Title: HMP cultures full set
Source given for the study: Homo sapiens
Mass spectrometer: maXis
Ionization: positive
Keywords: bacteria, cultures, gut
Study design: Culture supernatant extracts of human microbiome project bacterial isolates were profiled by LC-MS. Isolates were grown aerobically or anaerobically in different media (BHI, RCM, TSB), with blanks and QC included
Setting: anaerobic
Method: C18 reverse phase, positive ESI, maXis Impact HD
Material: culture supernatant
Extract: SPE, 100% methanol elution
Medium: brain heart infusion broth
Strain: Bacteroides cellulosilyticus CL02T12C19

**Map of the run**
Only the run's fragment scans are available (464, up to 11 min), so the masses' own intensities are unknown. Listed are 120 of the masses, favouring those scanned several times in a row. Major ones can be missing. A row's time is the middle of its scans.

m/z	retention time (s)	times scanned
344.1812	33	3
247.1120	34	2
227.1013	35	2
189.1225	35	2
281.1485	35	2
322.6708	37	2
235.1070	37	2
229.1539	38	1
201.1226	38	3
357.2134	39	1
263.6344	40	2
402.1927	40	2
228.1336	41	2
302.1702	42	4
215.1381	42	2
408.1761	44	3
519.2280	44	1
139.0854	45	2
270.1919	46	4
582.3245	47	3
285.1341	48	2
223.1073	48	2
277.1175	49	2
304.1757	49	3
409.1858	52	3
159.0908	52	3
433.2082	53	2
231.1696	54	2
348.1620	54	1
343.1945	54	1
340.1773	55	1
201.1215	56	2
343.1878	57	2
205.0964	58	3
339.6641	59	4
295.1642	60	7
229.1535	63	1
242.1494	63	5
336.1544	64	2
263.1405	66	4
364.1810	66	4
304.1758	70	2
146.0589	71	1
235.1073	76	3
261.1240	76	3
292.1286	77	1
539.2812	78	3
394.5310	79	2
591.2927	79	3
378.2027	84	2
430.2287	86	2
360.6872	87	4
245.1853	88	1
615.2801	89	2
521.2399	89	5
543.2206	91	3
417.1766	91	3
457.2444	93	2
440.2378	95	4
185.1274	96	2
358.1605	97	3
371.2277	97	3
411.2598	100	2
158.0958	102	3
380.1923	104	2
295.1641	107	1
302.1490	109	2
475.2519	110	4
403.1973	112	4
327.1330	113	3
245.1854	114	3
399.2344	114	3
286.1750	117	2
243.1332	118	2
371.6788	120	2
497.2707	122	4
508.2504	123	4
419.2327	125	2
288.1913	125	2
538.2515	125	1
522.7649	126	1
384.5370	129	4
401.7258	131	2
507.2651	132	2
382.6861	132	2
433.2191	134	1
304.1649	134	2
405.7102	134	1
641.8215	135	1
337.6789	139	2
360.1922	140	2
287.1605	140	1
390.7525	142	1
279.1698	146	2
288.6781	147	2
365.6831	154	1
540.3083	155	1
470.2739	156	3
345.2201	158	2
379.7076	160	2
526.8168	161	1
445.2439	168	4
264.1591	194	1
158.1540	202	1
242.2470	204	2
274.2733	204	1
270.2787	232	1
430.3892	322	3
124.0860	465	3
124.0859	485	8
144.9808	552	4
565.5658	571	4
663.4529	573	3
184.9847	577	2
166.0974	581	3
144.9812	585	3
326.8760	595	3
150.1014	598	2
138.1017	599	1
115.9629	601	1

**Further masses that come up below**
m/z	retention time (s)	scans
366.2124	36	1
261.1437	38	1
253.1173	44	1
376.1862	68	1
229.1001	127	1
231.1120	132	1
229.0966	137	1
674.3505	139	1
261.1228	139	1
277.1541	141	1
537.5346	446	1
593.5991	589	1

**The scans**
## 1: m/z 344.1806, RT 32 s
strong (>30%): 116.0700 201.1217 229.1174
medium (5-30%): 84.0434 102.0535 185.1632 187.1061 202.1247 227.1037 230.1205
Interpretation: [M+H]+ of C15H25N3O6; a weak lead is Val-Glu-Pro, CC(C)C(N)C(=O)NC(CCC(=O)O)C(=O)N1CCCC1C(=O)O or something close to it. Class: Carboxylic acids and derivatives.
Fragment ions:
- m/z 84.0434 C4H6NO+
- m/z 102.0535 C4H8NO2+
- m/z 116.0700 C5H10NO2+
- m/z 185.1632 C10H21N2O+
- m/z 187.1061 C8H15N2O3+
- m/z 201.1217 C9H17N2O3+
- m/z 227.1037 C10H15N2O4+
- m/z 229.1174 C10H17N2O4+

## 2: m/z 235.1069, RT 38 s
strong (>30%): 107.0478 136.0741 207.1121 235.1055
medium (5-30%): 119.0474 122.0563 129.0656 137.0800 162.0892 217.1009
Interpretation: [M+H]+ of C12H14N2O3; a weak lead is cyclo(L-Tyr-Ala), CC1NC(=O)C(Cc2ccc(O)cc2)NC1=O or something close to it.
Fragment ions:
- m/z 107.0478 C7H7O+
- m/z 129.0656 C5H9N2O2+
- m/z 136.0741 C8H10NO+ (loss of C4H5NO2)
- m/z 207.1121 C11H15N2O2+ (loss of CO)
- m/z 235.1055 C12H15N2O3+ precursor

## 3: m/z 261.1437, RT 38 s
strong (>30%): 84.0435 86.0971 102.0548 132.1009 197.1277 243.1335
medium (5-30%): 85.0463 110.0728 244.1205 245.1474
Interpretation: [M+H]+ of C11H20N2O5; a weak lead is Glu-Leu, CC(C)CC(NC(=O)C(N)CCC(=O)O)C(=O)O or something close to it. Class: Carboxylic acids and derivatives.
Fragment ions:
- m/z 84.0435 C4H6NO+
- m/z 86.0971 C5H12N+
- m/z 102.0548 C4H8NO2+
- m/z 132.1009 C6H14NO2+
- m/z 197.1277 C10H17N2O2+ (loss of CH2O2 + H2O)
- m/z 243.1335 C11H19N2O4+ (loss of H2O)

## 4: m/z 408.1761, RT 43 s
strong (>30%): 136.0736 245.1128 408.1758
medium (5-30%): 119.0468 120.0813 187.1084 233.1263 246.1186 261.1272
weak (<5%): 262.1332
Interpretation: Likely Tyr-Pro-Glu, NC(Cc1ccc(O)cc1)C(=O)N1CCCC1C(=O)NC(CCC(=O)O)C(=O)O or a close isomer (C19H25N3O7, [M+H]+). Class: Polypeptides.
Fragment ions:
- m/z 187.1084 C8H15N2O3+
- m/z 233.1263 C13H17N2O2+
- m/z 245.1128 C10H17N2O5+
- m/z 261.1272 C17H15N3+•
- m/z 408.1758 C19H26N3O7+ precursor

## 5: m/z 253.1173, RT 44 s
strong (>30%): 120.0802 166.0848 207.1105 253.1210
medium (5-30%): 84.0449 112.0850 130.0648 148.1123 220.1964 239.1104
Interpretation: [M+H]+ of C12H16N2O4; a weak lead is Ser-phe, NC(CO)C(=O)NC(Cc1ccccc1)C(=O)O or something close to it. Class: Carboxylic acids and derivatives.
Ranked candidates for C12H16N2O4 [M+H]+:
- 21% Ser-phe, NC(CO)C(=O)NC(Cc1ccccc1)C(=O)O
- 5% H-Phe-Ser-OH, NC(Cc1ccccc1)C(=O)NC(CO)C(=O)O
- 4% NCC(O)C(=O)NC(Cc1ccccc1)C(=O)O (in silico)
- 70% something else
Fragment ions:
- m/z 84.0449 C4H6NO+
- m/z 130.0648 C9H8N+
- m/z 148.1123 C10H14N+
- m/z 166.0848 C9H12NO2+ (loss of C3H5NO2)

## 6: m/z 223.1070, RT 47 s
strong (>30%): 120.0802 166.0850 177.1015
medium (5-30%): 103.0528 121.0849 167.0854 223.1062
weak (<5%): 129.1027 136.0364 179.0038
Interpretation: Putatively Glycyl-L-phenylalanine (C11H14N2O3, [M+H]+): NCC(=O)NC(Cc1ccccc1)C(=O)O.
Fragment ions:
- m/z 103.0528 C8H7+
- m/z 166.0850 C9H12NO2+ (*NC(Cc1ccccc1)C(=O)O)
- m/z 177.1015 C10H13N2O+ (loss of CH2O2)
- m/z 223.1062 C11H15N2O3+ precursor

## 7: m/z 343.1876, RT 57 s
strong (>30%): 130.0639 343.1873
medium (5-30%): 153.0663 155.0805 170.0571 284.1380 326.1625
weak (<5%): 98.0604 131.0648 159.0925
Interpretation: [M+H]+ of C17H22N6O2; a weak lead is NC(N)=NCCCC1NC(=O)C(Cc2c[nH]c3ccccc23)NC1=O or something close to it.
Fragment ions:
- m/z 98.0604 C5H8NO+
- m/z 130.0639 C9H8N+
- m/z 153.0663 C7H9N2O2+
- m/z 155.0805 C7H11N2O2+
- m/z 170.0571 C9H6N4+•
- m/z 284.1380 C16H18N3O2+ (loss of CH5N3)
- m/z 326.1625 C17H20N5O2+ (loss of NH3)
- m/z 343.1873 C17H23N6O2+ precursor

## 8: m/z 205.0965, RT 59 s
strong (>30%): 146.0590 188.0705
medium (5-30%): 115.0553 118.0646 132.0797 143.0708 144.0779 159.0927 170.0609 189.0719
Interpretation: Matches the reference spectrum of Tryptophan. Formula C11H12N2O2, ion [M+H]+, structure c1ccc2c(CC(N)C(=O)O)c[nH]c2c1.
Fragment ions:
- m/z 118.0646 C8H8N+ (*c1c[nH]c2ccccc12)
- m/z 132.0797 C9H10N+ (*Cc1c[nH]c2ccccc12)
- m/z 146.0590 C9H8NO+ (loss of C2H5NO)
- m/z 188.0705 C11H10NO2+ (loss of NH3)

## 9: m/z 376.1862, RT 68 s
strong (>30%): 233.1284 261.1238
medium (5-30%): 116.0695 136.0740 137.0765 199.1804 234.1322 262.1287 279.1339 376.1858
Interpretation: Likely Pro-Tyr-Pro, O=C(NC(Cc1ccc(O)cc1)C(=O)N1CCCC1C(=O)O)C1CCCN1 or a close isomer (C19H25N3O5, [M+H]+).
Fragment ions:
- m/z 116.0695 C5H10NO2+
- m/z 233.1284 C13H17N2O2+
- m/z 261.1238 C14H17N2O3+
- m/z 279.1339 C14H19N2O4+ (loss of C5H7NO)
- m/z 376.1858 C19H26N3O5+ precursor

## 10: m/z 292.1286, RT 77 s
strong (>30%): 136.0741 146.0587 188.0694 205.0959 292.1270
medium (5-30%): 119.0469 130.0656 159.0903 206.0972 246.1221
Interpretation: Likely NC(CO)C(=O)NC(Cc1c[nH]c2ccccc12)C(=O)O or a close isomer (C14H17N3O4, [M+H]+). Class: Carboxylic acids and derivatives.
Fragment ions:
- m/z 119.0469 C6H5N3+•
- m/z 130.0656 C9H8N+
- m/z 136.0741 C8H10NO+
- m/z 146.0587 C9H8NO+
- m/z 159.0903 C10H11N2+
- m/z 188.0694 C11H10NO2+
- m/z 205.0959 C11H13N2O2+ (loss of C3H5NO2)
- m/z 246.1221 C13H16N3O2+ (loss of CH2O2)
- m/z 292.1270 C14H18N3O4+ precursor

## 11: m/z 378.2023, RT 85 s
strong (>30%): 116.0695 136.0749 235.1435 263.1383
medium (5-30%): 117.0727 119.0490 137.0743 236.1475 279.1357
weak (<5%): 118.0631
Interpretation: Likely Tyr-Val-Pro, CC(C)C(NC(=O)C(N)Cc1ccc(O)cc1)C(=O)N1CCCC1C(=O)O or a close isomer (C19H27N3O5, [M+H]+). Class: Carboxylic acids and derivatives.
Fragment ions:
- m/z 116.0695 C5H10NO2+
- m/z 119.0490 C8H7O+
- m/z 136.0749 C8H10NO+
- m/z 235.1435 C13H19N2O2+
- m/z 263.1383 C14H19N2O3+
- m/z 279.1357 C17H17N3O+•

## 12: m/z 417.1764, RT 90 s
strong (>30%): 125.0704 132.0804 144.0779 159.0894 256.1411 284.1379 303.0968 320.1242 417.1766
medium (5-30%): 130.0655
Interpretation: Likely O=C(O)CC(NC(=O)C(Cc1c[nH]c2ccccc12)NC(=O)C1CCCN1)C(=O)O or a close isomer (C20H24N4O6, [M+H]+).
Fragment ions:
- m/z 125.0704 C6H9N2O+
- m/z 130.0655 C9H8N+
- m/z 132.0804 C9H10N+
- m/z 256.1411 C12H20N2O4+•
- m/z 284.1379 C16H18N3O2+
- m/z 303.0968 C15H15N2O5+
- m/z 320.1242 C15H18N3O5+ (loss of C5H7NO)
- m/z 417.1766 C20H25N4O6+ precursor

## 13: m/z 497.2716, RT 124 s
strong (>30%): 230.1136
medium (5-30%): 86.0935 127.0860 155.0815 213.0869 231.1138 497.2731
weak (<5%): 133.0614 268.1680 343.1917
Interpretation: [M+H]+ of C22H36N6O7; a weak lead is CCC(C)C(NC(=O)C1CCCN1C(=O)CN)C(=O)N1CCCC1C(=O)NC(CC(N)=O)C(=O)O or something close to it. Class: Polypeptides.
Fragment ions:
- m/z 127.0860 C6H11N2O+
- m/z 133.0614 C4H9N2O3+
- m/z 155.0815 C7H11N2O2+
- m/z 230.1136 C9H16N3O4+
- m/z 231.1138 C13H15N2O2+
- m/z 268.1680 C18H22NO+
- m/z 497.2731 C22H37N6O7+ precursor

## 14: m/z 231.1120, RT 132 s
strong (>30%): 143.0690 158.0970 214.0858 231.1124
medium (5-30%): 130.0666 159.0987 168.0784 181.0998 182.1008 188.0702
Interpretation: [M+H]+ of C13H14N2O2; a weak lead is Tetrahydroharman-3-carboxylic acid, CC1NC(C(=O)O)Cc2c1[nH]c1ccccc21 or something close to it. A better scan would help confirm this.
Ranked candidates for C13H14N2O2 [M+H]+:
- 19% Tetrahydroharman-3-carboxylic acid, CC1NC(C(=O)O)Cc2c1[nH]c1ccccc21
- 81% something else
Fragment ions:
- m/z 158.0970 C11H12N+ (loss of C2H3NO2)
- m/z 188.0702 C11H10NO2+ (loss of C2H5N)
- m/z 214.0858 C13H12NO2+ (loss of NH3)
- m/z 231.1124 C13H15N2O2+ precursor

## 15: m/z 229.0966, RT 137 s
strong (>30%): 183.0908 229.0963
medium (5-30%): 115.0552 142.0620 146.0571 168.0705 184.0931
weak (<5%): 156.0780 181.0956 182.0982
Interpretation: Tentatively CC1=NC(C(=O)O)Cc2c1[nH]c1ccccc21 (C13H12N2O2, [M+H]+). A better scan would help confirm this.
Ranked candidates for C13H12N2O2 [M+H]+:
- 67% CC1=NC(C(=O)O)Cc2c1[nH]c1ccccc21
- 33% something else
Fragment ions:
- m/z 183.0908 C12H11N2+ (loss of CH2O2)
- m/z 229.0963 C13H13N2O2+ precursor

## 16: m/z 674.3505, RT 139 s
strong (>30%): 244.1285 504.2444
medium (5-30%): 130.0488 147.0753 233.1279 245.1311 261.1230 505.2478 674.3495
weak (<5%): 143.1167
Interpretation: [M+H]+ of C32H47N7O9; a weak lead is CC(N)C(=O)NC(C(=O)N1CCCC1C(=O)NC(Cc1ccc(O)cc1)C(=O)N1CCCC1C(=O)NC(CCC(N)=O)C(=O)O)C(C)C or something close to it.
Fragment ions:
- m/z 130.0488 C5H8NO3+
- m/z 143.1167 C7H15N2O+
- m/z 147.0753 C5H11N2O3+
- m/z 233.1279 C13H17N2O2+
- m/z 261.1230 C14H17N2O3+
- m/z 674.3495 C32H48N7O9+ precursor

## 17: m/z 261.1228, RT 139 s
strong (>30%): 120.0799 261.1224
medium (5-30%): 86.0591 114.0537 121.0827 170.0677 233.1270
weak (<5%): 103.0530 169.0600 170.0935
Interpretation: Formula C14H16N2O3, ion [M+H]+. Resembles cyclo(Phe-4-Hyp) (C1(Cc2ccccc2)NC(=O)C2CC(O)CN2C1=O) but not peak for peak; possibly an isomer.
Fragment ions:
- m/z 103.0530 C8H7+
- m/z 114.0537 C5H8NO2+
- m/z 170.0677 C7H10N2O3+•
- m/z 233.1270 C13H17N2O2+ (loss of CO)
- m/z 261.1224 C14H17N2O3+ precursor

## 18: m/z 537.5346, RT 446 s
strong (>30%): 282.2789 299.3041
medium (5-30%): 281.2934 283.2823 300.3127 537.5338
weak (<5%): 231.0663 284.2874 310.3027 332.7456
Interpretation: [M+H]+ of C34H68N2O2; a weak lead is N-[2-(hexadecanoylamino)ethyl]hexadecanamide, CCCCCCCCCCCCCCCC(=O)NCCNC(=O)CCCCCCCCCCCCCCC or something close to it. Class: Fatty Acyls.
Fragment ions:
- m/z 281.2934 C18H37N2+
- m/z 282.2789 C18H36NO+
- m/z 299.3041 C18H39N2O+
- m/z 537.5338 C34H69N2O2+ precursor

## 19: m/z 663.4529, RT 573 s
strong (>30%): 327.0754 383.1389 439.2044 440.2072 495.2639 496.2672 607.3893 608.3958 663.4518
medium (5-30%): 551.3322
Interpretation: C42H63O4P, seen as [M+H]+. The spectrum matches Tris(2,4-di-tert-butylphenyl)phosphate, CC(C)(C)c1cc(C(C)(C)C)ccc1OP(=O)(Oc1ccc(C(C)(C)C)cc1C(C)(C)C)Oc1ccc(C(C)(C)C)cc1C(C)(C)C (MSI level 2). Class: Organic phosphoric acids and derivatives.
Fragment ions:
- m/z 327.0754 C18H16O4P+
- m/z 383.1389 C22H24O4P+
- m/z 439.2044 C26H32O4P+
- m/z 495.2639 C30H40O4P+
- m/z 607.3893 C38H56O4P+ (loss of C4H8)
- m/z 608.3958 C38H57O4P+•
- m/z 663.4518 C42H64O4P+ precursor

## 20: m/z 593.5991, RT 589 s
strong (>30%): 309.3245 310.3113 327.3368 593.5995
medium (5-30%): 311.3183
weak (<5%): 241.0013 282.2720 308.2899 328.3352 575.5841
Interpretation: Likely CCCCCCCCCCCCCCCCCC(=O)NCCNC(=O)CCCCCCCCCCCCCCCCC or a close isomer (C38H76N2O2, [M+H]+). Class: Fatty Acyls.
Fragment ions:
- m/z 309.3245 C20H41N2+
- m/z 310.3113 C20H40NO+
- m/z 327.3368 C20H43N2O+
- m/z 593.5995 C38H77N2O2+ precursor

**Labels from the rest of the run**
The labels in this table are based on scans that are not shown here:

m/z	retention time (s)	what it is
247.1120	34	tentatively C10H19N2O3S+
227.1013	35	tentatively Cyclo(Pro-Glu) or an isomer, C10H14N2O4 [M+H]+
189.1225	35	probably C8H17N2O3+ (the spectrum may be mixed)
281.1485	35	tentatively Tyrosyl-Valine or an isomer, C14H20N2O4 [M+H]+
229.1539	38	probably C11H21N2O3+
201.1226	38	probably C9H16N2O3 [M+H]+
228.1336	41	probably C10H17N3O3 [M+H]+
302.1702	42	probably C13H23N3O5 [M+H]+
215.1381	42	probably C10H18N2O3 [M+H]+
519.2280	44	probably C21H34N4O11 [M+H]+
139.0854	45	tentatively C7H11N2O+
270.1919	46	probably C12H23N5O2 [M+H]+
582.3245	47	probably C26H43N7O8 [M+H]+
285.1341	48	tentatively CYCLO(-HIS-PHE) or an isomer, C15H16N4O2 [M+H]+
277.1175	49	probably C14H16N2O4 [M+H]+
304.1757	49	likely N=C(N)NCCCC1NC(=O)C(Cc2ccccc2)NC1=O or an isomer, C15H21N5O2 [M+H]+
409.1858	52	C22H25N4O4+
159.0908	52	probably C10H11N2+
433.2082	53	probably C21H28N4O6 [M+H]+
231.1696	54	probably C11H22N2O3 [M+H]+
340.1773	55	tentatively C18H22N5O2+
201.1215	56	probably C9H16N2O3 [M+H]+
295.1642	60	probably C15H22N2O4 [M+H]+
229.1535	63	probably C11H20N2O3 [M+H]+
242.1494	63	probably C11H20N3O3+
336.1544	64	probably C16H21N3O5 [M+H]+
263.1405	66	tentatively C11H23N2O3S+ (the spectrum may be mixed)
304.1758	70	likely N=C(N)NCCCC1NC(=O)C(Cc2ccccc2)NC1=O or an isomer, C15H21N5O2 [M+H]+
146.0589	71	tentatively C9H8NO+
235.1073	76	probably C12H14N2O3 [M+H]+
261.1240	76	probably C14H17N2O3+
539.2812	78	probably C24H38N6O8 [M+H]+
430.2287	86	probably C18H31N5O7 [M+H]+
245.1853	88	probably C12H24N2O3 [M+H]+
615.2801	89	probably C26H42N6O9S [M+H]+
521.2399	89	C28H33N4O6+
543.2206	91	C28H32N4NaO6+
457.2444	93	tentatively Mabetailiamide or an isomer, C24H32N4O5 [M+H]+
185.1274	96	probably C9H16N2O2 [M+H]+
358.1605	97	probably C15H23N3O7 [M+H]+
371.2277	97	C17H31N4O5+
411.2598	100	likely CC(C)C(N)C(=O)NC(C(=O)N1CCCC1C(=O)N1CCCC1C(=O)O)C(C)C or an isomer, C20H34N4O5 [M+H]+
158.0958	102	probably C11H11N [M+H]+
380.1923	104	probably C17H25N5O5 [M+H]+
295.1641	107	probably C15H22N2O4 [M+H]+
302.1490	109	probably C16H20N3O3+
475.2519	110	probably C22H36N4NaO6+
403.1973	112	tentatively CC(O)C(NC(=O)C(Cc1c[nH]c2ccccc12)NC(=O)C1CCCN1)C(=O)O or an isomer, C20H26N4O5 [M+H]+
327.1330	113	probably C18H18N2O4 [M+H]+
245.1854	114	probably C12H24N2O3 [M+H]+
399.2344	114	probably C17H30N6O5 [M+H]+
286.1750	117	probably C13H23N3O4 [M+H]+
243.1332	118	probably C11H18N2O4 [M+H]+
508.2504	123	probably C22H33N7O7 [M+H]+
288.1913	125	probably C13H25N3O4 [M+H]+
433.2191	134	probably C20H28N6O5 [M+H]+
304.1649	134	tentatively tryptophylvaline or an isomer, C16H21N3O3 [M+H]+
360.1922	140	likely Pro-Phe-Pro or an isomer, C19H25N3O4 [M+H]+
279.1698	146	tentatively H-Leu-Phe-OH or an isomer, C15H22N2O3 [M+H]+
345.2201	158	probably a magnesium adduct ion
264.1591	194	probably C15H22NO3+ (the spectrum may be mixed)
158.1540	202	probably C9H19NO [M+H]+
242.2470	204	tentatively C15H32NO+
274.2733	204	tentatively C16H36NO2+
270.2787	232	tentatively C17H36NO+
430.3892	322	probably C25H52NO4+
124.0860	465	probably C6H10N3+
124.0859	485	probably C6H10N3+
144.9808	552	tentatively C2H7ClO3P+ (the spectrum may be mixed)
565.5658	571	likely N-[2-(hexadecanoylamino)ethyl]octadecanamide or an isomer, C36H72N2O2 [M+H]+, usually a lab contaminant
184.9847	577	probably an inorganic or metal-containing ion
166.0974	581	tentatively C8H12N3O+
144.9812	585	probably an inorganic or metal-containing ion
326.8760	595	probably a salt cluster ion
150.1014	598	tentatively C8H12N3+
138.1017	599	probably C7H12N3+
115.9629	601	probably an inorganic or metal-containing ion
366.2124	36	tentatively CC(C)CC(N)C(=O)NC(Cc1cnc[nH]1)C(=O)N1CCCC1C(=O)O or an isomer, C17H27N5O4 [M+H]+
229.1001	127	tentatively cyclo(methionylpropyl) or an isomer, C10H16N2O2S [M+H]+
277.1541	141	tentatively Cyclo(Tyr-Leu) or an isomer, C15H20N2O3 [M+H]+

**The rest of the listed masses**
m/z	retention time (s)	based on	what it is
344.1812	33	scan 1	tentatively Val-Glu-Pro or an isomer, C15H25N3O6 [M+H]+
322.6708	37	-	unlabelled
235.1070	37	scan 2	tentatively cyclo(L-Tyr-Ala) or an isomer, C12H14N2O3 [M+H]+
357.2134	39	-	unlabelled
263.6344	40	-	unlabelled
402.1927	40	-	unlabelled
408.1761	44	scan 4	likely Tyr-Pro-Glu or an isomer, C19H25N3O7 [M+H]+
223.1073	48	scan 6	putatively Glycyl-L-phenylalanine, C11H14N2O3 [M+H]+
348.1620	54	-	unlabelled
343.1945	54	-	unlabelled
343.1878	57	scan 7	tentatively NC(N)=NCCCC1NC(=O)C(Cc2c[nH]c3ccccc23)NC1=O or an isomer, C17H22N6O2 [M+H]+
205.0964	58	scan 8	putatively Tryptophan, C11H12N2O2 [M+H]+
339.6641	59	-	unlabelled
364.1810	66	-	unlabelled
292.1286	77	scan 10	likely NC(CO)C(=O)NC(Cc1c[nH]c2ccccc12)C(=O)O or an isomer, C14H17N3O4 [M+H]+
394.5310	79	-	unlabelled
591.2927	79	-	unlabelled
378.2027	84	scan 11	likely Tyr-Val-Pro or an isomer, C19H27N3O5 [M+H]+
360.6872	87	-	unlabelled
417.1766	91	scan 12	likely O=C(O)CC(NC(=O)C(Cc1c[nH]c2ccccc12)NC(=O)C1CCCN1)C(=O)O or an isomer, C20H24N4O6 [M+H]+
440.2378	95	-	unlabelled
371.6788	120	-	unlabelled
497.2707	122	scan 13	tentatively CCC(C)C(NC(=O)C1CCCN1C(=O)CN)C(=O)N1CCCC1C(=O)NC(CC(N)=O)C(=O)O or an isomer, C22H36N6O7 [M+H]+
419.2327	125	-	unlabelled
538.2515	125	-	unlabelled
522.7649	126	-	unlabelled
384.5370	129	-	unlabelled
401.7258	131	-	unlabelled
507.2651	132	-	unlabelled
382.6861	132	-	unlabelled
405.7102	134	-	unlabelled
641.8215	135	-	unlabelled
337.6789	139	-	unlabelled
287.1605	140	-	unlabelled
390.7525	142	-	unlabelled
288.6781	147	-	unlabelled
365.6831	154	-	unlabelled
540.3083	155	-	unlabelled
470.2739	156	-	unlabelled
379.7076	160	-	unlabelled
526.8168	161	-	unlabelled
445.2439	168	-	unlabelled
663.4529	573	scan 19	putatively Tris(2,4-di-tert-butylphenyl)phosphate, C42H63O4P [M+H]+, usually a lab contaminant
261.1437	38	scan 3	tentatively Glu-Leu or an isomer, C11H20N2O5 [M+H]+
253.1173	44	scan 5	tentatively Ser-phe or an isomer, C12H16N2O4 [M+H]+
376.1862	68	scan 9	likely Pro-Tyr-Pro or an isomer, C19H25N3O5 [M+H]+
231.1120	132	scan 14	tentatively Tetrahydroharman-3-carboxylic acid or an isomer, C13H14N2O2 [M+H]+
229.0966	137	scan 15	tentatively CC1=NC(C(=O)O)Cc2c1[nH]c1ccccc21, C13H12N2O2 [M+H]+
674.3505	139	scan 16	tentatively CC(N)C(=O)NC(C(=O)N1CCCC1C(=O)NC(Cc1ccc(O)cc1)C(=O)N1CCCC1C(=O)NC(CCC(N)=O)C(=O)O)C(C)C or an isomer, C32H47N7O9 [M+H]+
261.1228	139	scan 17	tentatively cyclo(Phe-4-Hyp) or an isomer, C14H16N2O3 [M+H]+
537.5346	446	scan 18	tentatively N-[2-(hexadecanoylamino)ethyl]hexadecanamide or an isomer, C34H68N2O2 [M+H]+, usually a lab contaminant
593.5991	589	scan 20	likely CCCCCCCCCCCCCCCCCC(=O)NCCNC(=O)CCCCCCCCCCCCCCCCC or an isomer, C38H76N2O2 [M+H]+, usually a lab contaminant

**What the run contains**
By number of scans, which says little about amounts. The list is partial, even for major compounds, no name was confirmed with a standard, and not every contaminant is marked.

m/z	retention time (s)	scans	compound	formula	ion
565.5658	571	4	likely N-[2-(hexadecanoylamino)ethyl]octadecanamide or an isomer, usually a lab contaminant	C36H72N2O2	[M+H]+
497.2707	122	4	tentatively CCC(C)C(NC(=O)C1CCCN1C(=O)CN)C(=O)N1CCCC1C(=O)NC(CC(N)=O)C(=O)O or an isomer	C22H36N6O7	[M+H]+
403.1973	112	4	tentatively CC(O)C(NC(=O)C(Cc1c[nH]c2ccccc12)NC(=O)C1CCCN1)C(=O)O or an isomer	C20H26N4O5	[M+H]+
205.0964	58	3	putatively Tryptophan	C11H12N2O2	[M+H]+
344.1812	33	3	tentatively Val-Glu-Pro or an isomer	C15H25N3O6	[M+H]+
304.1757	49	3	likely N=C(N)NCCCC1NC(=O)C(Cc2ccccc2)NC1=O or an isomer	C15H21N5O2	[M+H]+
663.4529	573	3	putatively Tris(2,4-di-tert-butylphenyl)phosphate, usually a lab contaminant	C42H63O4P	[M+H]+
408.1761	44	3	likely Tyr-Pro-Glu or an isomer	C19H25N3O7	[M+H]+
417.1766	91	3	likely O=C(O)CC(NC(=O)C(Cc1c[nH]c2ccccc12)NC(=O)C1CCCN1)C(=O)O or an isomer	C20H24N4O6	[M+H]+
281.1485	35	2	tentatively Tyrosyl-Valine or an isomer	C14H20N2O4	[M+H]+
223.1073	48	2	putatively Glycyl-L-phenylalanine	C11H14N2O3	[M+H]+
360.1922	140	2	likely Pro-Phe-Pro or an isomer	C19H25N3O4	[M+H]+
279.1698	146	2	tentatively H-Leu-Phe-OH or an isomer	C15H22N2O3	[M+H]+
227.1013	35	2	tentatively Cyclo(Pro-Glu) or an isomer	C10H14N2O4	[M+H]+
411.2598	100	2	likely CC(C)C(N)C(=O)NC(C(=O)N1CCCC1C(=O)N1CCCC1C(=O)O)C(C)C or an isomer	C20H34N4O5	[M+H]+
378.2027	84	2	likely Tyr-Val-Pro or an isomer	C19H27N3O5	[M+H]+
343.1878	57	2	tentatively NC(N)=NCCCC1NC(=O)C(Cc2c[nH]c3ccccc23)NC1=O or an isomer	C17H22N6O2	[M+H]+
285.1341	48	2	tentatively CYCLO(-HIS-PHE) or an isomer	C15H16N4O2	[M+H]+
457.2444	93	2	tentatively Mabetailiamide or an isomer	C24H32N4O5	[M+H]+
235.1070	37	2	tentatively cyclo(L-Tyr-Ala) or an isomer	C12H14N2O3	[M+H]+
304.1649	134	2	tentatively tryptophylvaline or an isomer	C16H21N3O3	[M+H]+
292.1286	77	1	likely NC(CO)C(=O)NC(Cc1c[nH]c2ccccc12)C(=O)O or an isomer	C14H17N3O4	[M+H]+
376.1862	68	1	likely Pro-Tyr-Pro or an isomer	C19H25N3O5	[M+H]+
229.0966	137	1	tentatively CC1=NC(C(=O)O)Cc2c1[nH]c1ccccc21	C13H12N2O2	[M+H]+
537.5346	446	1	tentatively N-[2-(hexadecanoylamino)ethyl]hexadecanamide or an isomer, usually a lab contaminant	C34H68N2O2	[M+H]+
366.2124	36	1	tentatively CC(C)CC(N)C(=O)NC(Cc1cnc[nH]1)C(=O)N1CCCC1C(=O)O or an isomer	C17H27N5O4	[M+H]+
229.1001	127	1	tentatively cyclo(methionylpropyl) or an isomer	C10H16N2O2S	[M+H]+
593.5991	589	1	likely CCCCCCCCCCCCCCCCCC(=O)NCCNC(=O)CCCCCCCCCCCCCCCCC or an isomer, usually a lab contaminant	C38H76N2O2	[M+H]+
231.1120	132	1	tentatively Tetrahydroharman-3-carboxylic acid or an isomer	C13H14N2O2	[M+H]+
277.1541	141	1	tentatively Cyclo(Tyr-Leu) or an isomer	C15H20N2O3	[M+H]+
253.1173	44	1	tentatively Ser-phe or an isomer	C12H16N2O4	[M+H]+
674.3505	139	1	tentatively CC(N)C(=O)NC(C(=O)N1CCCC1C(=O)NC(Cc1ccc(O)cc1)C(=O)N1CCCC1C(=O)NC(CCC(N)=O)C(=O)O)C(C)C or an isomer	C32H47N7O9	[M+H]+
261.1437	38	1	tentatively Glu-Leu or an isomer	C11H20N2O5	[M+H]+
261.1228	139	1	tentatively cyclo(Phe-4-Hyp) or an isomer	C14H16N2O3	[M+H]+